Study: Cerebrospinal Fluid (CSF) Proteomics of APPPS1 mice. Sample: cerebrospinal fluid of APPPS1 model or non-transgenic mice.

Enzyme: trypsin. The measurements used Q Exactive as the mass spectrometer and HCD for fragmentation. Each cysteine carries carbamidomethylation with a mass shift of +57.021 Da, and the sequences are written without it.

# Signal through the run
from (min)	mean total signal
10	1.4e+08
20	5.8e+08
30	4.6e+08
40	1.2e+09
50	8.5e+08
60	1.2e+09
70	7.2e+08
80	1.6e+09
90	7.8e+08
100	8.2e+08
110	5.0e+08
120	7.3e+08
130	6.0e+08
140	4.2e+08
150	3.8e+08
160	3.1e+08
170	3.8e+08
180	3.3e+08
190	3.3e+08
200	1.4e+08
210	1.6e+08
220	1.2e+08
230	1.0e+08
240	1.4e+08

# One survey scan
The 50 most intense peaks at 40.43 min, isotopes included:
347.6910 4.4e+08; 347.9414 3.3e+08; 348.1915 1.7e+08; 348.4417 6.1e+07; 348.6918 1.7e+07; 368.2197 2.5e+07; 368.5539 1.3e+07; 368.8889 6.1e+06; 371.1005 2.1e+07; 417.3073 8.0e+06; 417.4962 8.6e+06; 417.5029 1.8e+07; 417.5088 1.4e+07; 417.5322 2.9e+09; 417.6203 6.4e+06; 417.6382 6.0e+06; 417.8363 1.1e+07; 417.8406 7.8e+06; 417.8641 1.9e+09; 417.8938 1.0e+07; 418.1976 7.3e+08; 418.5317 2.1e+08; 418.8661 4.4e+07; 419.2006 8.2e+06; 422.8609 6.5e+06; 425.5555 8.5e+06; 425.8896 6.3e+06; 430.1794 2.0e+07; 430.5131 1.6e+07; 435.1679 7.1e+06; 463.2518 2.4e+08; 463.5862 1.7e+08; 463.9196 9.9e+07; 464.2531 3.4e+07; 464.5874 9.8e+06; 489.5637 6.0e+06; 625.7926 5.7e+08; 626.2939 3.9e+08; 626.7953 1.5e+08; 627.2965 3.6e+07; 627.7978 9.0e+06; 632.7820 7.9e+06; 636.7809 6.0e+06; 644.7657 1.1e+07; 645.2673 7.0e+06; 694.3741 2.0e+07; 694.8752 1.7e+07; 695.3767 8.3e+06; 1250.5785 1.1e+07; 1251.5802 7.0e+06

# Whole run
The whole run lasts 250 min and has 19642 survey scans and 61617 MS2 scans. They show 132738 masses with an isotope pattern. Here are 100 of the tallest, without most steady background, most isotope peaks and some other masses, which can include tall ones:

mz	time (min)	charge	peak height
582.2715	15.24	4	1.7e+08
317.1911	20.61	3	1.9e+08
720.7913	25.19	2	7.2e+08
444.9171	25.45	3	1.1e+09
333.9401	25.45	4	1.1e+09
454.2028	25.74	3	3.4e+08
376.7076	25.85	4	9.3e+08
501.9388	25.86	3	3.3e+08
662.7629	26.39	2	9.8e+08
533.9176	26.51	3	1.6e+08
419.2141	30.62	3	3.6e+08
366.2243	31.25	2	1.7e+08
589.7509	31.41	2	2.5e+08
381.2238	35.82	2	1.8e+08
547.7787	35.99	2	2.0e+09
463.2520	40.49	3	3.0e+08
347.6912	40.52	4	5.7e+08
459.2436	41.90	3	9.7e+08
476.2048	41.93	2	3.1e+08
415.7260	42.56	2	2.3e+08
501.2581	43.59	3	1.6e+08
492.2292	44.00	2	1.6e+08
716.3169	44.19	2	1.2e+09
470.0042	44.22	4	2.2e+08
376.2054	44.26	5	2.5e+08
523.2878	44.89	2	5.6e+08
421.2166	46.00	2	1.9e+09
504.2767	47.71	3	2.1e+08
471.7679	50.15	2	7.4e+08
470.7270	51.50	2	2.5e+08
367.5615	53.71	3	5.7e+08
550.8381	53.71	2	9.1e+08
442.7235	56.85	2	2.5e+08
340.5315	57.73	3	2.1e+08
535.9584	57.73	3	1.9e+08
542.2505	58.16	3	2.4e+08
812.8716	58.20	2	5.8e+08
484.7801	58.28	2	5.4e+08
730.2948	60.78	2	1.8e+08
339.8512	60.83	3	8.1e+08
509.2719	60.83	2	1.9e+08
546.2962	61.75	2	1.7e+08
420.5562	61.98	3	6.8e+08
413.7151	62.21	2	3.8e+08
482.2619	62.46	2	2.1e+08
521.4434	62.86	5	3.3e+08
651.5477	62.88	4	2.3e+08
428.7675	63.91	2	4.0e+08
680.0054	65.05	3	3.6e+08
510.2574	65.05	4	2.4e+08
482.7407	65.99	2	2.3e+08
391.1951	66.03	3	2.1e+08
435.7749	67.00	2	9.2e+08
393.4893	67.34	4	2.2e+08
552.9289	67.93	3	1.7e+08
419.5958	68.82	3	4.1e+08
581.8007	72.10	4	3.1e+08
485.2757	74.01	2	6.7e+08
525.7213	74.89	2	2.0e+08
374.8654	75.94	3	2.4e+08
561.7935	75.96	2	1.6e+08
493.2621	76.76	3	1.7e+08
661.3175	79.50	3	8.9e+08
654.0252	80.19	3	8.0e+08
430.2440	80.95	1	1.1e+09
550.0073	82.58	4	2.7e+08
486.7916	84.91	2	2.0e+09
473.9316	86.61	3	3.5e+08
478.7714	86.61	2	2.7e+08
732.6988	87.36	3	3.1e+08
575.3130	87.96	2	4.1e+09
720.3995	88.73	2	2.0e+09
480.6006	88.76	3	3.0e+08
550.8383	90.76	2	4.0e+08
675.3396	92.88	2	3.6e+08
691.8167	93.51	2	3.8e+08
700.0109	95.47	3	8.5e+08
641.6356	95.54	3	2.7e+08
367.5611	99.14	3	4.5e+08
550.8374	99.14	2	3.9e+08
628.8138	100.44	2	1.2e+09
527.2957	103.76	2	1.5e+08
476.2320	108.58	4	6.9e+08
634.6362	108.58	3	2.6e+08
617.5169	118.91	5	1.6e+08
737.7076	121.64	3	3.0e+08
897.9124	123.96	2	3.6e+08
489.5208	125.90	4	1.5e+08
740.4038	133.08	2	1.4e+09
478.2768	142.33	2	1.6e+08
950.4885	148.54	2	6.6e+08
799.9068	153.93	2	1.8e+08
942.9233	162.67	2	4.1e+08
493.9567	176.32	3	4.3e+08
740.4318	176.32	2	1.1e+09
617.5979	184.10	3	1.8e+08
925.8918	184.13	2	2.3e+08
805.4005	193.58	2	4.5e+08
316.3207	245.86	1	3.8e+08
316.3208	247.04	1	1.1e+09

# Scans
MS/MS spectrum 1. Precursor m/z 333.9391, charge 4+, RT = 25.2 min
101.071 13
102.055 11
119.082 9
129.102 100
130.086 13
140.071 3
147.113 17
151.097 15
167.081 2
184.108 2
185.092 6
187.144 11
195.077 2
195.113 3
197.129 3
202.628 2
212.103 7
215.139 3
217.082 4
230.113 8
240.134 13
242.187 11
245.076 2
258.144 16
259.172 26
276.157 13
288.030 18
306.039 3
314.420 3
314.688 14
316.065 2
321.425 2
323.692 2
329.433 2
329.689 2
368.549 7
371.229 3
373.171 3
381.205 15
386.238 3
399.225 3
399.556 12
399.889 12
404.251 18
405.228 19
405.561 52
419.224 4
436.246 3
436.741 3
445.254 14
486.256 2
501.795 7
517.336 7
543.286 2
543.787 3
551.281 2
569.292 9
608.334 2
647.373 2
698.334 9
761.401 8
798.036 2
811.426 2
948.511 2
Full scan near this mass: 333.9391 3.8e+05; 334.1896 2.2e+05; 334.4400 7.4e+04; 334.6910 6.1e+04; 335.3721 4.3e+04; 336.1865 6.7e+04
Plausible peptides:
#1 TQTLKDELKEK	99%
Fragment annotation: {"Imm-Q": 101.071, "Imm-E": 102.055, "y1-H2O": 129.102, "y1-NH3": 130.086, "y1": 147.113, "y3^2": 202.628, "b2-H2O": 212.103, "b2": 230.113, "y2-H2O": 258.144, "y4^2": 259.172, "y2": 276.157, "y5-H2O^2": 314.688, "y5^2": 323.692, "precursor-H2O^4": 329.433, "precursor-NH3^4": 329.689, "y9^3": 368.549, "int. ELK": 371.229, "int. KDE": 373.171, "y6^2": 381.205, "y3-H2O": 386.238, "y3": 404.251, "y7-H2O^2": 436.246, "y7-NH3^2": 436.741, "y7^2": 445.254, "int. LKDE": 486.256, "y8^2": 501.795, "y4": 517.336, "y6": 761.401}

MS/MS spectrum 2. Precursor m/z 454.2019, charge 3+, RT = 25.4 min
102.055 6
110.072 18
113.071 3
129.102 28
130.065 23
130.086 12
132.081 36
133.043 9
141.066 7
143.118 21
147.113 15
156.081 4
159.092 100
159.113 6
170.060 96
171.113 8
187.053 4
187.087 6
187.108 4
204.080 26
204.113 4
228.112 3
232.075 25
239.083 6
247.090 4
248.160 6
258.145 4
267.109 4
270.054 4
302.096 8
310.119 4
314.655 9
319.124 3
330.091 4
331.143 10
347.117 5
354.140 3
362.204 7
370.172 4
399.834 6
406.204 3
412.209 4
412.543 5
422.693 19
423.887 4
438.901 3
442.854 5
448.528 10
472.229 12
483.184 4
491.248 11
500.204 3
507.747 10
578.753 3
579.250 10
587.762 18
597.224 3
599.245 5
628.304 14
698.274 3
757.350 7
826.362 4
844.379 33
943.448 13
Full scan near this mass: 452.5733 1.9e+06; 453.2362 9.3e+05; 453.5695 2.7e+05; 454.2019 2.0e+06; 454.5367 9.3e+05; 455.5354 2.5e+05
Plausible peptides:
#1 WCAVSEHENTK	99%
Fragment annotation: {"Imm-E": 102.055, "Imm-H": 110.072, "y1-H2O": 129.102, "y1-NH3": 130.086, "Imm-C(cam)": 133.043, "int. AV-CO": 143.118, "y1": 147.113, "Imm-W": 159.092, "int. VS-CO": 159.113, "int. AV": 171.113, "int. VS": 187.108, "int. CA-CO": 204.080, "int. CA": 232.075, "y2": 248.160, "int. AVS": 258.145, "int. EH": 267.109, "y5^2": 314.655, "a2": 319.124, "int. CAV": 331.143, "b2": 347.117, "int. SEH": 354.140, "y3": 362.204, "y6-H2O^2": 370.172, "y7^2": 422.693, "precursor-NH3^3": 448.528, "y8^2": 472.229, "int. SEHE": 483.184, "y4": 491.248, "b8^2": 500.204, "y9^2": 507.747, "y10-H2O^2": 578.753, "y10-NH3^2": 579.250, "y10^2": 587.762, "y5": 628.304, "y6": 757.350, "y7-H2O": 826.362, "y7": 844.379, "y8": 943.448}

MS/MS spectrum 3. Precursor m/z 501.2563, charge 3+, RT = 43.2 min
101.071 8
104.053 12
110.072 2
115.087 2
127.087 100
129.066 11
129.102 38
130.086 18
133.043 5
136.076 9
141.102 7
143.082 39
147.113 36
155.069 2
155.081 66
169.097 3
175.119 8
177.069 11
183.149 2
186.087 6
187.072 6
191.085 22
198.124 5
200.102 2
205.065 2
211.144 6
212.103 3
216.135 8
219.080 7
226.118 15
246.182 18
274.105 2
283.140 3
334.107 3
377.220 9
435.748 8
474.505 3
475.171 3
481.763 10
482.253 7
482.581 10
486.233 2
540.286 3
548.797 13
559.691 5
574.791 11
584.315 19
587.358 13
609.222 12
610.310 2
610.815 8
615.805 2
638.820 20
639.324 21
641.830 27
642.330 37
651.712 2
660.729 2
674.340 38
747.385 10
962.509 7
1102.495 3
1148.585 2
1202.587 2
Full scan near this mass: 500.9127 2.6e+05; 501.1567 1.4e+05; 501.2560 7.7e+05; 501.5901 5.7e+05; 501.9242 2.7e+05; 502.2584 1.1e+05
Plausible peptides:
#1 GPAGAGESKCPLMVK	99%
Fragment annotation: {"int. AG-CO": 101.071, "Imm-M": 104.053, "a2": 127.087, "int. AG": 129.066, "y1-H2O": 129.102, "y1-NH3": 130.086, "Imm-C(cam)": 133.043, "int. PA-CO": 141.102, "y1": 147.113, "b2": 155.081, "int. PA": 169.097, "int. PL-CO": 183.149, "int. GAG": 186.087, "int. GE": 187.072, "a3": 198.124, "int. AGA": 200.102, "int. PL": 211.144, "int. SK": 216.135, "b3": 226.118, "y2": 246.182, "int. GES": 274.105, "b4": 283.140, "y3": 377.220, "y8^2": 481.763, "y10^2": 574.791, "y5": 587.358, "y11^2": 610.310, "y12^2": 638.820, "y12^2 M+1": 639.324, "y13^2": 674.340, "y6": 747.385, "y8": 962.509, "y10": 1148.585, "y11-NH3": 1202.587}

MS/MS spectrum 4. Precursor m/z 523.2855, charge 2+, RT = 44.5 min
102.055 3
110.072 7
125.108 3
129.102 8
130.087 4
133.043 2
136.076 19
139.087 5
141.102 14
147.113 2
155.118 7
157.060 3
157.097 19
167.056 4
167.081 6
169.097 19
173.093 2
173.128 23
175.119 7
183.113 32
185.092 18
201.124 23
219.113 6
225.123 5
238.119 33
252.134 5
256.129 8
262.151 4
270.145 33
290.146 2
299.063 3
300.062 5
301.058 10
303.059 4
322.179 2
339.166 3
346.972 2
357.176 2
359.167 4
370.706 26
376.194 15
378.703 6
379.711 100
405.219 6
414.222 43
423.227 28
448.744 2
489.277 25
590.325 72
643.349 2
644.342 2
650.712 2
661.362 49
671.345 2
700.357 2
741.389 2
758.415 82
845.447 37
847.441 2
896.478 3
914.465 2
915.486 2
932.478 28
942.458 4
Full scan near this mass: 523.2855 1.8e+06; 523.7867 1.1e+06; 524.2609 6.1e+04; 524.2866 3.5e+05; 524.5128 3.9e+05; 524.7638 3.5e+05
Plausible peptides:
#1 LSSPATLNSR	99%
Fragment annotation: {"int. PA-CO": 141.102, "int. SP-CO": 157.097, "int. SP-H2O": 167.081, "int. PA": 169.097, "int. AT": 173.093, "a2": 173.128, "y1": 175.119, "b2-H2O": 183.113, "int. SP": 185.092, "b2": 201.124, "int. SPA-H2O": 238.119, "int. SPA": 256.129, "y2": 262.151, "b3-H2O": 270.145, "y6-H2O^2": 322.179, "int. SPAT": 357.176, "y3-NH3": 359.167, "y7-H2O^2": 370.706, "y3": 376.194, "y7^2": 379.711, "y8-H2O^2": 414.222, "y8^2": 423.227, "y4": 489.277, "y5": 590.325, "y6-H2O": 643.349, "y6-NH3": 644.342, "y6": 661.362, "y7-NH3": 741.389, "y7": 758.415, "y8": 845.447, "y9-H2O": 914.465, "y9": 932.478}

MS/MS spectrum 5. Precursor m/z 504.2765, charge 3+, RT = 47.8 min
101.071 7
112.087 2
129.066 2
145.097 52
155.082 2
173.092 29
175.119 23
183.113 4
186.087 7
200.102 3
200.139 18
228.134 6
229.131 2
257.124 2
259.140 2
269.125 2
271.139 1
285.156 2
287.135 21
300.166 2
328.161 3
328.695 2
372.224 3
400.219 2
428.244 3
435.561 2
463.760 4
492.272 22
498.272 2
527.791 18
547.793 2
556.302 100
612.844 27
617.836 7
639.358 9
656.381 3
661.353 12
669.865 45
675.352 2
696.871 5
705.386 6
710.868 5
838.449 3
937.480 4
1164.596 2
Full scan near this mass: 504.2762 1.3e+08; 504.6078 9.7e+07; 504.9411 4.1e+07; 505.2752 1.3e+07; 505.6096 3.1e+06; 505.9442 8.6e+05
Plausible peptides:
#1 TANLGAGAAQPLRDR	99%
Fragment annotation: {"Imm-Q": 101.071, "Imm-R-NH3": 112.087, "int. GA": 129.066, "a2": 145.097, "b2-H2O": 155.082, "b2": 173.092, "y1": 175.119, "int. AN": 186.087, "int. AQ": 200.102, "int. NL-CO": 200.139, "int. NL": 228.134, "int. GAGA": 257.124, "a3": 259.140, "b3-H2O": 269.125, "int. AAQ": 271.139, "int. NLG": 285.156, "b3": 287.135, "int. GAAQ": 328.161, "y5^2": 328.695, "a4": 372.224, "b4": 400.219, "y7^2": 428.244, "y8^2": 463.760, "y9^2": 492.272, "precursor-H2O^3": 498.272, "y10^2": 527.791, "y11-NH3^2": 547.793, "y11^2": 556.302, "y12^2": 612.844, "y5-NH3": 639.358, "y5": 656.381, "y13-NH3^2": 661.353, "y13^2": 669.865, "y14-NH3^2": 696.871, "y14^2": 705.386, "y7-NH3": 838.449}

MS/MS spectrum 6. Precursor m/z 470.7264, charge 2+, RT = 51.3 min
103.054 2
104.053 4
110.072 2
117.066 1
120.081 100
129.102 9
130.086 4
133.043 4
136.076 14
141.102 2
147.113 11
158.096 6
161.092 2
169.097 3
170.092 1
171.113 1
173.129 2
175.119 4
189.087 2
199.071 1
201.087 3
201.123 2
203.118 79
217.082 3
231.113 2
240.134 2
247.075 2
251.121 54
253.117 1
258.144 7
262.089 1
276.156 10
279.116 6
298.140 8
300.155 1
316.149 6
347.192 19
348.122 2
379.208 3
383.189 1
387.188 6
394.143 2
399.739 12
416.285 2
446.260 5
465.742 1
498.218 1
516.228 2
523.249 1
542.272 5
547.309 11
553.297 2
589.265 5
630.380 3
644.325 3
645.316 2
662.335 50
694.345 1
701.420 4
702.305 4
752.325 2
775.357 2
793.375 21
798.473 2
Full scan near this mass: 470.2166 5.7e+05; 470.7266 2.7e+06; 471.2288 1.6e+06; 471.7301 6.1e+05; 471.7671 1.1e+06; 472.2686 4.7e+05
Plausible peptides:
#1 FMDTVAEK	99%
Fragment annotation: {"Imm-M": 104.053, "Imm-F": 120.081, "y1-H2O": 129.102, "y1-NH3": 130.086, "y1": 147.113, "int. VA": 171.113, "int. TV-CO": 173.129, "int. DT-CO": 189.087, "int. DT-H2O": 199.071, "int. AE": 201.087, "int. TV": 201.123, "int. DT": 217.082, "int. MD": 247.075, "a2": 251.121, "y2-H2O": 258.144, "y2": 276.156, "b2": 279.116, "int. DTV-H2O": 298.140, "int. VAE": 300.155, "int. DTV": 316.149, "y3": 347.192, "int. MDT": 348.122, "int. DTVA": 387.188, "b3": 394.143, "y4": 446.260, "y5": 547.309, "y6-H2O": 644.325, "y6": 662.335, "y7-H2O": 775.357, "y7": 793.375}

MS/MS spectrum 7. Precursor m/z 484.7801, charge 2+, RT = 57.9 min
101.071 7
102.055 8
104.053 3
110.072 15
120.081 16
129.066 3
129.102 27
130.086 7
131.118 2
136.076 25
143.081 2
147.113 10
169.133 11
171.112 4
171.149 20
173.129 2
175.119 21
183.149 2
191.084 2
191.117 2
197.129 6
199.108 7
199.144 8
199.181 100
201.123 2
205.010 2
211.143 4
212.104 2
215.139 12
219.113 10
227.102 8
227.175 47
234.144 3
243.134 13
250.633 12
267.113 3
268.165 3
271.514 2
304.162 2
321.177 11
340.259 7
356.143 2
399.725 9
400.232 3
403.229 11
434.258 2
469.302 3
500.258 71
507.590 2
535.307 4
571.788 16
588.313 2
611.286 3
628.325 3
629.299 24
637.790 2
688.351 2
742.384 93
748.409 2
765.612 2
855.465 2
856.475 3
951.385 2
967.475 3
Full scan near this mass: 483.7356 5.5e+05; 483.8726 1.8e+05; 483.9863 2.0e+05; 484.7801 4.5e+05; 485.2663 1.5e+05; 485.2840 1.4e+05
Plausible peptides:
#1 LILEPNNR	95%
Fragment annotation: {"Imm-E": 102.055, "y1": 175.119, "int. EP-CO": 199.108, "a2": 199.181, "int. PN": 212.104, "int. LE-CO": 215.139, "int. EP": 227.102, "b2": 227.175, "int. LE": 243.134, "y4^2": 250.633, "b3": 340.259, "b4": 469.302, "y4": 500.258, "y5-H2O": 611.286, "y5": 629.299, "y6": 742.384, "y7": 855.465}

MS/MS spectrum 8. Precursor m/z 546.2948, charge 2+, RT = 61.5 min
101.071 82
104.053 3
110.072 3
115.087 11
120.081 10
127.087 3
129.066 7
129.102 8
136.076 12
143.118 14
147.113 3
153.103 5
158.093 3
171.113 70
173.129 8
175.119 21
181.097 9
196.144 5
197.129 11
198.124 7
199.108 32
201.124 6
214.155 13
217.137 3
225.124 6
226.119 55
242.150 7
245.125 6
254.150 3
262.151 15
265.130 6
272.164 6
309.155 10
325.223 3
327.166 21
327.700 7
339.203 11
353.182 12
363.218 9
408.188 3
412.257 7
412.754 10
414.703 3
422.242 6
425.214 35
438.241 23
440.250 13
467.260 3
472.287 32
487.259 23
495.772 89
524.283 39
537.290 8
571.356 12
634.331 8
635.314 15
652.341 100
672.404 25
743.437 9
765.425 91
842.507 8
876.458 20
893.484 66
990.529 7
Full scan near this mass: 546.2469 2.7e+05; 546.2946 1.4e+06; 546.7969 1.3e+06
Plausible peptides:
#1 TPQIQVYSR	99%
Fragment annotation: {"Imm-Q": 101.071, "Imm-Y": 136.076, "y1-NH3": 158.093, "a2": 171.113, "y1": 175.119, "b2-H2O": 181.097, "int. PQ-CO": 198.124, "b2": 199.108, "int. QI-CO": 214.155, "int. PQ": 226.119, "int. QI": 242.150, "y2-NH3": 245.125, "y2": 262.151, "b3-H2O": 309.155, "b3": 327.166, "int. PQI": 339.203, "y3-NH3": 408.188, "a4": 412.257, "b4-H2O": 422.242, "y3": 425.214, "y7-H2O^2": 438.241, "b4": 440.250, "int. PQIQ": 467.260, "y8-NH3^2": 487.259, "y8^2": 495.772, "y4": 524.283, "precursor-H2O^2": 537.290, "y5-H2O": 634.331, "y5-NH3": 635.314, "y5": 652.341, "y6": 765.425, "y7-NH3": 876.458, "y7": 893.484, "y8": 990.529}

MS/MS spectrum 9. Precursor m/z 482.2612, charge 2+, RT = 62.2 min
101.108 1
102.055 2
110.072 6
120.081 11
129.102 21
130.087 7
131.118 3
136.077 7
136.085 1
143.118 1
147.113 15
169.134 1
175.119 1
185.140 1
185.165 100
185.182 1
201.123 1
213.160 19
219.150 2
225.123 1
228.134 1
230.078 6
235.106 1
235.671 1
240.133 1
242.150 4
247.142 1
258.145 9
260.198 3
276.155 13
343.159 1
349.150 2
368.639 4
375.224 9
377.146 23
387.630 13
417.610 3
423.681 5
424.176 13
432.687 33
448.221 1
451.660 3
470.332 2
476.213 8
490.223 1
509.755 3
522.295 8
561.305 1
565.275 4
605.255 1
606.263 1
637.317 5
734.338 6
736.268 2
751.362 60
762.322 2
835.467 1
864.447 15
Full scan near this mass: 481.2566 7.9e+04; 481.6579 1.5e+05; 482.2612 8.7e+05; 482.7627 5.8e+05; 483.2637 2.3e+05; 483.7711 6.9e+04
Plausible peptides:
#1 VINDFVEK	99%
Fragment annotation: {"Imm-K": 101.108, "Imm-E": 102.055, "Imm-F": 120.081, "y1-H2O": 129.102, "y1-NH3": 130.087, "y1": 147.113, "a2": 185.165, "b2": 213.160, "int. FV-CO": 219.150, "int. IN": 228.134, "int. ND": 230.078, "int. FV": 247.142, "y2-H2O": 258.145, "y2": 276.155, "int. IND": 343.159, "y3": 375.224, "int. NDF": 377.146, "int. NDFV": 476.213, "y4": 522.295, "y5": 637.317, "y6-NH3": 734.338, "y6": 751.362, "y7": 864.447}

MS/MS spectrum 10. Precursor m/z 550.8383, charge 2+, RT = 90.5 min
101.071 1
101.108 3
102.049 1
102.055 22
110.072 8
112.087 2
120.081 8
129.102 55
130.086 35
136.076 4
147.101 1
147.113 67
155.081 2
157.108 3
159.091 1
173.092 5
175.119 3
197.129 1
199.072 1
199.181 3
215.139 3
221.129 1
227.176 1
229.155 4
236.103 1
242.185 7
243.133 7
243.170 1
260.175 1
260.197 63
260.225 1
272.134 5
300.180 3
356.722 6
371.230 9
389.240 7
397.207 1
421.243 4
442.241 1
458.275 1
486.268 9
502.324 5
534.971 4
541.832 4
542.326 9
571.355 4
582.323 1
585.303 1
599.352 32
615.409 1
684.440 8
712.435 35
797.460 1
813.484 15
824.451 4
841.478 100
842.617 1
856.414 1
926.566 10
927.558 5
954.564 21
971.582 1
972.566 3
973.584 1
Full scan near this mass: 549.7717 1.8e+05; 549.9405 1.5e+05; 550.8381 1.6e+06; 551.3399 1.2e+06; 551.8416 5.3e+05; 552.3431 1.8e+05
Plausible peptides:
#1 SRLELLELK	98%
Fragment annotation: {"Imm-K": 101.108, "Imm-E": 102.055, "Imm-R-NH3": 112.087, "y1-H2O": 129.102, "y1-NH3": 130.086, "y1": 147.113, "int. LL-CO": 199.181, "int. LE-CO": 215.139, "int. LL": 227.176, "y2-H2O": 242.185, "int. LE": 243.133, "y2-NH3": 243.170, "y2": 260.197, "b5^2": 300.180, "b6^2": 356.722, "y3-H2O": 371.230, "y3": 389.240, "b7^2": 421.243, "a4": 458.275, "b4": 486.268, "y4": 502.324, "precursor-H2O^2": 541.832, "precursor-NH3^2": 542.326, "a5": 571.355, "b5-NH3": 582.323, "b5": 599.352, "y5": 615.409, "a6": 684.440, "b6": 712.435, "a7": 813.484, "b7-NH3": 824.451, "b7": 841.478, "a8": 926.566, "b8": 954.564}

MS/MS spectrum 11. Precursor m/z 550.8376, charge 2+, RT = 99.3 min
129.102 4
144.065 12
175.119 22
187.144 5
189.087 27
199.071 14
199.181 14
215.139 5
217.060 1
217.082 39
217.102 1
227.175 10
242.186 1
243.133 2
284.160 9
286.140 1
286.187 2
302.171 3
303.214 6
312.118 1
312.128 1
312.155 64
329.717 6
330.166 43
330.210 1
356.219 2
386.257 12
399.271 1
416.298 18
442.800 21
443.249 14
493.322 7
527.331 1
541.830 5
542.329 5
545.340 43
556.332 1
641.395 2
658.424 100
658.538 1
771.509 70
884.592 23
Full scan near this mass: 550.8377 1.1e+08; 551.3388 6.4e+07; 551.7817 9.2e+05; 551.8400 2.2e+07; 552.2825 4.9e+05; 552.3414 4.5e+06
Plausible peptides:
#1 EISLLKELR	70%
#2 EISLLEKLR	30%
These differ by one swap of neighbours.
Fragment annotation, taking the likeliest candidate: {"y1": 175.119, "int. LL-CO": 199.181, "a2": 215.139, "int. LL": 227.175, "int. LK": 242.186, "b2": 243.133, "a3": 302.171, "b3-H2O": 312.155, "y5^2": 329.717, "b3": 330.166, "y6^2": 386.257, "b4": 443.249, "y4-H2O": 527.331, "precursor-H2O^2": 541.830, "precursor-NH3^2": 542.329, "y4": 545.340, "b5": 556.332, "y5-NH3": 641.395, "y5": 658.424, "y6": 771.509}

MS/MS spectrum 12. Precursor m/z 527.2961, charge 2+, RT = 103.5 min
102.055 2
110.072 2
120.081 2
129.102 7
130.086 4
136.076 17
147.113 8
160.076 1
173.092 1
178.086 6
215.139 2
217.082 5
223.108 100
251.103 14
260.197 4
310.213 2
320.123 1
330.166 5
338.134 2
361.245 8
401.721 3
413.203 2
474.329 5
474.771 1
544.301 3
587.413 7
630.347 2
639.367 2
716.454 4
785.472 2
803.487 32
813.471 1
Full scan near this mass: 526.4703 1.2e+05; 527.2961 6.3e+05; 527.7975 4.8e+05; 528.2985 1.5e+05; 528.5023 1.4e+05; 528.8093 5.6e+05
Plausible peptides:
#1 SYSEILTLK	99%
Fragment annotation: {"Imm-E": 102.055, "y1-H2O": 129.102, "y1-NH3": 130.086, "Imm-Y": 136.076, "y1": 147.113, "int. LT": 215.139, "int. SE": 217.082, "a2": 223.108, "b2": 251.103, "y2": 260.197, "b3-H2O": 320.123, "int. SEI": 330.166, "b3": 338.134, "y3": 361.245, "y4": 474.329, "y8-H2O^2": 474.771, "y5": 587.413, "y6": 716.454, "y7-H2O": 785.472, "y7": 803.487}

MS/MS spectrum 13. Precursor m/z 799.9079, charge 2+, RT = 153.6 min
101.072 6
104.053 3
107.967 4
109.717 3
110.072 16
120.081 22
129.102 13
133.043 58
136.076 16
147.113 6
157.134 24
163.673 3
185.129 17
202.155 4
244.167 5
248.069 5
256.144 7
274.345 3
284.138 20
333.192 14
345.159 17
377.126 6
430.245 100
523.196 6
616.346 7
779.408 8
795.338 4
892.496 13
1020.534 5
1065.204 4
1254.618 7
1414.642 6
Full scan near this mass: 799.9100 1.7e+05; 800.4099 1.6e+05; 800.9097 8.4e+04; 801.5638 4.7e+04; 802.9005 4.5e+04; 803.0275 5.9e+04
Plausible peptides:
#1 ALCSFQIYSVPWK	99%
Fragment annotation: {"Imm-Q": 101.072, "Imm-F": 120.081, "y1-H2O": 129.102, "Imm-C(cam)": 133.043, "Imm-Y": 136.076, "y1": 147.113, "a2": 157.134, "b2": 185.129, "int. CS": 248.069, "int. PW-CO": 256.144, "int. PW": 284.138, "y2": 333.192, "b3": 345.159, "y3": 430.245, "int. CSFQ": 523.196, "y5": 616.346, "y6": 779.408, "y7": 892.496}

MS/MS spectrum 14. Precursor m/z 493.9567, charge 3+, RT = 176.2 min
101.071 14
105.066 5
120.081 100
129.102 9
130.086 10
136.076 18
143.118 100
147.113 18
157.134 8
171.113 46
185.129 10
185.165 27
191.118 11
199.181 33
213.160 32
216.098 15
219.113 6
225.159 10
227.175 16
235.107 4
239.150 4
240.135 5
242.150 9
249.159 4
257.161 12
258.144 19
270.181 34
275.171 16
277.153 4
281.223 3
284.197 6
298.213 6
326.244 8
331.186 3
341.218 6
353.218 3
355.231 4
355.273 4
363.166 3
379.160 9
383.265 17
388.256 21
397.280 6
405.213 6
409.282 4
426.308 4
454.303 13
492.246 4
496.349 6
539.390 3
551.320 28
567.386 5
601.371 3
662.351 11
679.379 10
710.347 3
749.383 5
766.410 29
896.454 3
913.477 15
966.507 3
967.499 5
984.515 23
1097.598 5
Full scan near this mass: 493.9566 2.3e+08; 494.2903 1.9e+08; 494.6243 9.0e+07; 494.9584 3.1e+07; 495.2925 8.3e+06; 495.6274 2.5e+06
Plausible peptides:
#1 GLVLIAFSQYLQK	99%
Fragment annotation: {"Imm-Q": 101.071, "Imm-F": 120.081, "y1-H2O": 129.102, "y1-NH3": 130.086, "Imm-Y": 136.076, "a2": 143.118, "y1": 147.113, "int. IA-CO": 157.134, "b2": 171.113, "int. IA": 185.129, "int. LV-CO": 185.165, "int. AF-CO": 191.118, "int. LI-CO": 199.181, "int. LV": 213.160, "int. SQ": 216.098, "int. AF": 219.113, "int. LI": 227.175, "int. FS": 235.107, "int. LQ": 242.150, "int. YL-CO": 249.159, "y2-H2O": 257.161, "y2-NH3": 258.144, "b3": 270.181, "y2": 275.171, "int. YL": 277.153, "int. LIA": 298.213, "int. LVL": 326.244, "a4": 355.273, "int. FSQ": 363.166, "int. SQY": 379.160, "b4": 383.265, "y3": 388.256, "int. VLIA": 397.280, "int. QYL": 405.213, "int. SQYL": 492.246, "b5": 496.349, "a6": 539.390, "y4": 551.320, "b6": 567.386, "y5-NH3": 662.351, "y5": 679.379, "y6-NH3": 749.383, "y6": 766.410, "y7-NH3": 896.454, "y7": 913.477, "y8-H2O": 966.507, "y8": 984.515, "y9": 1097.598}

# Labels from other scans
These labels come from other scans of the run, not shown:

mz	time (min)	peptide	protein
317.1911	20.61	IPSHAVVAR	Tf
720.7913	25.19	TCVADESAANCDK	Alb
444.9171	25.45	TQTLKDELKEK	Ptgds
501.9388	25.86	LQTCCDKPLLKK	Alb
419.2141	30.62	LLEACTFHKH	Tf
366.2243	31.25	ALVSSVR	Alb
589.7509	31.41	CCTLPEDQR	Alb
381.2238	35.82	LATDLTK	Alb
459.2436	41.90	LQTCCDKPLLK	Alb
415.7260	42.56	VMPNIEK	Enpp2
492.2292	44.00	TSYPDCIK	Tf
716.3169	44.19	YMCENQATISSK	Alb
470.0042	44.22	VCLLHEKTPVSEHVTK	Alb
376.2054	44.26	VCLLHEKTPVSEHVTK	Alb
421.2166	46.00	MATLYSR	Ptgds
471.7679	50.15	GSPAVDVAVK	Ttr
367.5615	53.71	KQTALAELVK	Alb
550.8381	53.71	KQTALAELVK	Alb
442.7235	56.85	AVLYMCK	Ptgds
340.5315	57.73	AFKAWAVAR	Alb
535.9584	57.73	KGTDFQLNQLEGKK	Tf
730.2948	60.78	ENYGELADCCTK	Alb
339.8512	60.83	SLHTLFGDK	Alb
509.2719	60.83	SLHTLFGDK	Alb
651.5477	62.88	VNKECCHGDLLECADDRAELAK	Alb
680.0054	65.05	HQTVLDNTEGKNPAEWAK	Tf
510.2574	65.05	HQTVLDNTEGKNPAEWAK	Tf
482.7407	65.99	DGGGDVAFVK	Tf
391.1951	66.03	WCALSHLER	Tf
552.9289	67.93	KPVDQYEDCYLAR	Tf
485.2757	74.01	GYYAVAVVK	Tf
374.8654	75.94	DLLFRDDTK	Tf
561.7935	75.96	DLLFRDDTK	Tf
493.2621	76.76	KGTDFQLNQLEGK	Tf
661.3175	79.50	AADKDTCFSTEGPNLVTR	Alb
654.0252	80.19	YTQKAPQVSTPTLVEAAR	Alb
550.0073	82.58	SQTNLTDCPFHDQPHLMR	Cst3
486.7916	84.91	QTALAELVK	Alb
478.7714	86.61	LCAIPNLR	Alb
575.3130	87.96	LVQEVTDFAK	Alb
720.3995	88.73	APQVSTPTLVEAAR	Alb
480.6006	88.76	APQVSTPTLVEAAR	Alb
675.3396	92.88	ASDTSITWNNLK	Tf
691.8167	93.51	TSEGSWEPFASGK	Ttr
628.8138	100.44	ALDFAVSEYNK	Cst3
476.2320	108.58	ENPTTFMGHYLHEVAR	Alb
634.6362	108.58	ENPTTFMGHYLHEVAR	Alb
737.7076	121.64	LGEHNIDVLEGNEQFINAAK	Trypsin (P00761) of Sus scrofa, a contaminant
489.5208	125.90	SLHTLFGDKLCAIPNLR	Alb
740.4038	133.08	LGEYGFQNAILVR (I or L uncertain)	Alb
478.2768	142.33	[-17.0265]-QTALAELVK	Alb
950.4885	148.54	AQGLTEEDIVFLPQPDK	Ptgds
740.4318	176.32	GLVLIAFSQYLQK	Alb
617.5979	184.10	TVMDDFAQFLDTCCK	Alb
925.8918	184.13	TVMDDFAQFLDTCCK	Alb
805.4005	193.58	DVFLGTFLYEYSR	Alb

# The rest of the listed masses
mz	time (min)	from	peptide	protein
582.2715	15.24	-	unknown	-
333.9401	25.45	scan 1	TQTLKDELKEK	Ptgds
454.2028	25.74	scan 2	WCAVSEHENTK	Tf
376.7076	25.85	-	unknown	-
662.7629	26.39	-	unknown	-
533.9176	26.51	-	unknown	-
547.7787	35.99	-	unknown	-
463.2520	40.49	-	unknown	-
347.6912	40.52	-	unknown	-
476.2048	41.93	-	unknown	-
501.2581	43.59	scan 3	GPAGAGESKCPLMVK	Ttr
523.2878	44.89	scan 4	LSSPATLNSR	Trypsin (P00761) of Sus scrofa, a contaminant
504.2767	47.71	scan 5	TANLGAGAAQPLRDR	Apoe
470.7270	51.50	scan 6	FMDTVAEK	Clu
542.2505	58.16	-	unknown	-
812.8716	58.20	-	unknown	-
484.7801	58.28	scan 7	LILEPNNR	Plg
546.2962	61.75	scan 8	TPQIQVYSR	B2m
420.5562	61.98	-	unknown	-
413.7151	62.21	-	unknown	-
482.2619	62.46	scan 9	VINDFVEK	Serpina1b (or a close relative)
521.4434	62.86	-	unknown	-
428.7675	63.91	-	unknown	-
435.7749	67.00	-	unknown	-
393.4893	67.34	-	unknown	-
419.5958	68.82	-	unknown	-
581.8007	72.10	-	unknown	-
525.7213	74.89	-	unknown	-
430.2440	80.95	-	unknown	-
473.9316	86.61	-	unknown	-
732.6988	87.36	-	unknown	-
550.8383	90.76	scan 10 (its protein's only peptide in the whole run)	SRLELLELK	Sh3d21 (rests on one peptide)
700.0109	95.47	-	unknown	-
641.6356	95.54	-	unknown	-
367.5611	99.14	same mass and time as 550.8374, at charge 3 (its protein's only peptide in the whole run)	EISLLKELR (uncertain)	Cdk1, if the peptide is right (rests on one peptide)
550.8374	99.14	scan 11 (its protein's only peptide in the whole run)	EISLLKELR (uncertain)	Cdk1, if the peptide is right (rests on one peptide)
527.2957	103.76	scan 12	SYSEILTLK	Enpp2
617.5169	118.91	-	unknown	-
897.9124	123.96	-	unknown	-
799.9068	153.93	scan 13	ALCSFQIYSVPWK	Cst3
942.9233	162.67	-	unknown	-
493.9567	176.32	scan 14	GLVLIAFSQYLQK	Alb
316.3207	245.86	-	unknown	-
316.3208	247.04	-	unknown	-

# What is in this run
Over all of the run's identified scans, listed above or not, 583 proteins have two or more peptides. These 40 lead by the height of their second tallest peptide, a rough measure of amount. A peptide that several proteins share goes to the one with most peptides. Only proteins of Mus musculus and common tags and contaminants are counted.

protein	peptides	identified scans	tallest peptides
Albumin (Alb, P07724)	156	668	4.1e+09 2.9e+09 2.0e+09
Cystatin-C (Cst3, P21460)	27	148	1.9e+09 1.2e+09 2.7e+08
Prostaglandin-H2 D-isomerase (Ptgds, O09114)	21	74	1.9e+09 1.1e+09 6.6e+08
Trypsin (P00761, Sus scrofa), a common contaminant	11	39	1.8e+09 5.6e+08 3.0e+08
Transthyretin (Ttr, P07309)	21	59	7.4e+08 3.8e+08 3.5e+08
Serotransferrin (Tf, Q921I1)	92	247	6.7e+08 3.6e+08 3.6e+08
Autotaxin (Enpp2, Q9R1E6)	47	86	2.3e+08 1.5e+08 1.2e+08
Clusterin (Clu, Q06890)	34	66	2.5e+08 1.1e+08 1.0e+08
Apolipoprotein E (Apoe, P08226)	37	65	2.1e+08 1.1e+08 8.3e+07
Alpha-1-antitrypsin 1-2 (Serpina1b, P22599)	29	60	2.1e+08 1.1e+08 6.8e+07
SPARC-like protein 1 (Sparcl1, P70663)	35	56	1.6e+08 9.6e+07 5.2e+07
Beta-2-microglobulin (B2m, P01887)	8	16	1.7e+08 7.6e+07 4.4e+07
Amyloid-beta precursor protein (App, P12023)	49	77	8.6e+07 6.6e+07 5.7e+07
Alpha-2-HS-glycoprotein (Ahsg, P29699)	13	24	9.1e+07 5.9e+07 2.5e+07
Apolipoprotein D (Apod, P51910)	11	17	1.1e+08 5.8e+07 3.4e+07
Secretogranin-1 (Chgb, P16014)	62	92	6.4e+07 5.3e+07 4.8e+07
Alpha-1-antitrypsin 1-4 (Serpina1d, Q00897)	9	11	5.3e+07 5.2e+07 3.5e+07
ProSAAS (Pcsk1n, Q9QXV0)	15	23	7.2e+07 4.4e+07 3.8e+07
Alpha-1-antitrypsin 1-1 (Serpina1a, P07758)	9	16	6.6e+07 4.2e+07 3.8e+07
Serine protease inhibitor A3N (Serpina3n, Q91WP6)	23	41	1.3e+08 4.0e+07 2.7e+07
Hemopexin (Hpx, Q91X72)	31	55	4.2e+07 3.9e+07 3.3e+07
Carboxylesterase 1C (Ces1c, P23953)	28	37	4.1e+07 3.9e+07 3.3e+07
Amyloid beta precursor like protein 1 (Aplp1, Q03157)	22	37	3.7e+07 3.4e+07 3.1e+07
Lysozyme C-2 (Lyz2, P08905)	9	17	8.4e+07 3.0e+07 2.9e+07
Gelsolin (Gsn, P13020)	36	53	3.2e+07 2.9e+07 2.6e+07
Serine (or cysteine) peptidase inhibitor, clade A, member 3K (Serpina3k, A0A0R4J0I1)	27	48	8.0e+07 2.9e+07 2.9e+07
Apolipoprotein A-I (Apoa1, Q00623)	22	28	2.7e+07 2.4e+07 2.1e+07
Vitamin D-binding protein (Gc, P21614)	28	39	6.1e+07 2.3e+07 2.3e+07
Kininogen-1 (Kng1, O08677)	27	29	4.7e+07 2.2e+07 2.1e+07
Beta-globin (Hbb-bs, A8DUK4)	8	10	3.2e+07 2.1e+07 1.9e+06
Angiotensinogen (Agt, P11859)	13	21	2.4e+07 2.0e+07 1.4e+07
Complement C4-B (C4b, P01029)	64	81	2.3e+07 1.9e+07 1.5e+07
Secretogranin-3 (Scg3, P47867)	41	65	8.1e+07 1.9e+07 1.8e+07
Immunoglobulin heavy constant gamma 2B (Ighg2b, P01867)	12	20	5.5e+07 1.9e+07 1.2e+07
Neuroendocrine protein 7B2 (Scg5, P12961)	12	16	3.9e+07 1.9e+07 1.6e+07
Neurosecretory protein VGF (Vgf, Q0VGU4)	30	41	2.0e+07 1.8e+07 1.6e+07
Chromogranin-A (Chga, P26339)	27	32	2.8e+07 1.8e+07 1.1e+07
Cathepsin B (Ctsb, P10605)	19	25	2.0e+07 1.8e+07 1.8e+07
Cadherin-2 (Cdh2, P15116)	9	14	2.2e+07 1.8e+07 1.8e+07
Osteopontin (Spp1, P10923)	11	13	2.2e+07 1.8e+07 4.5e+06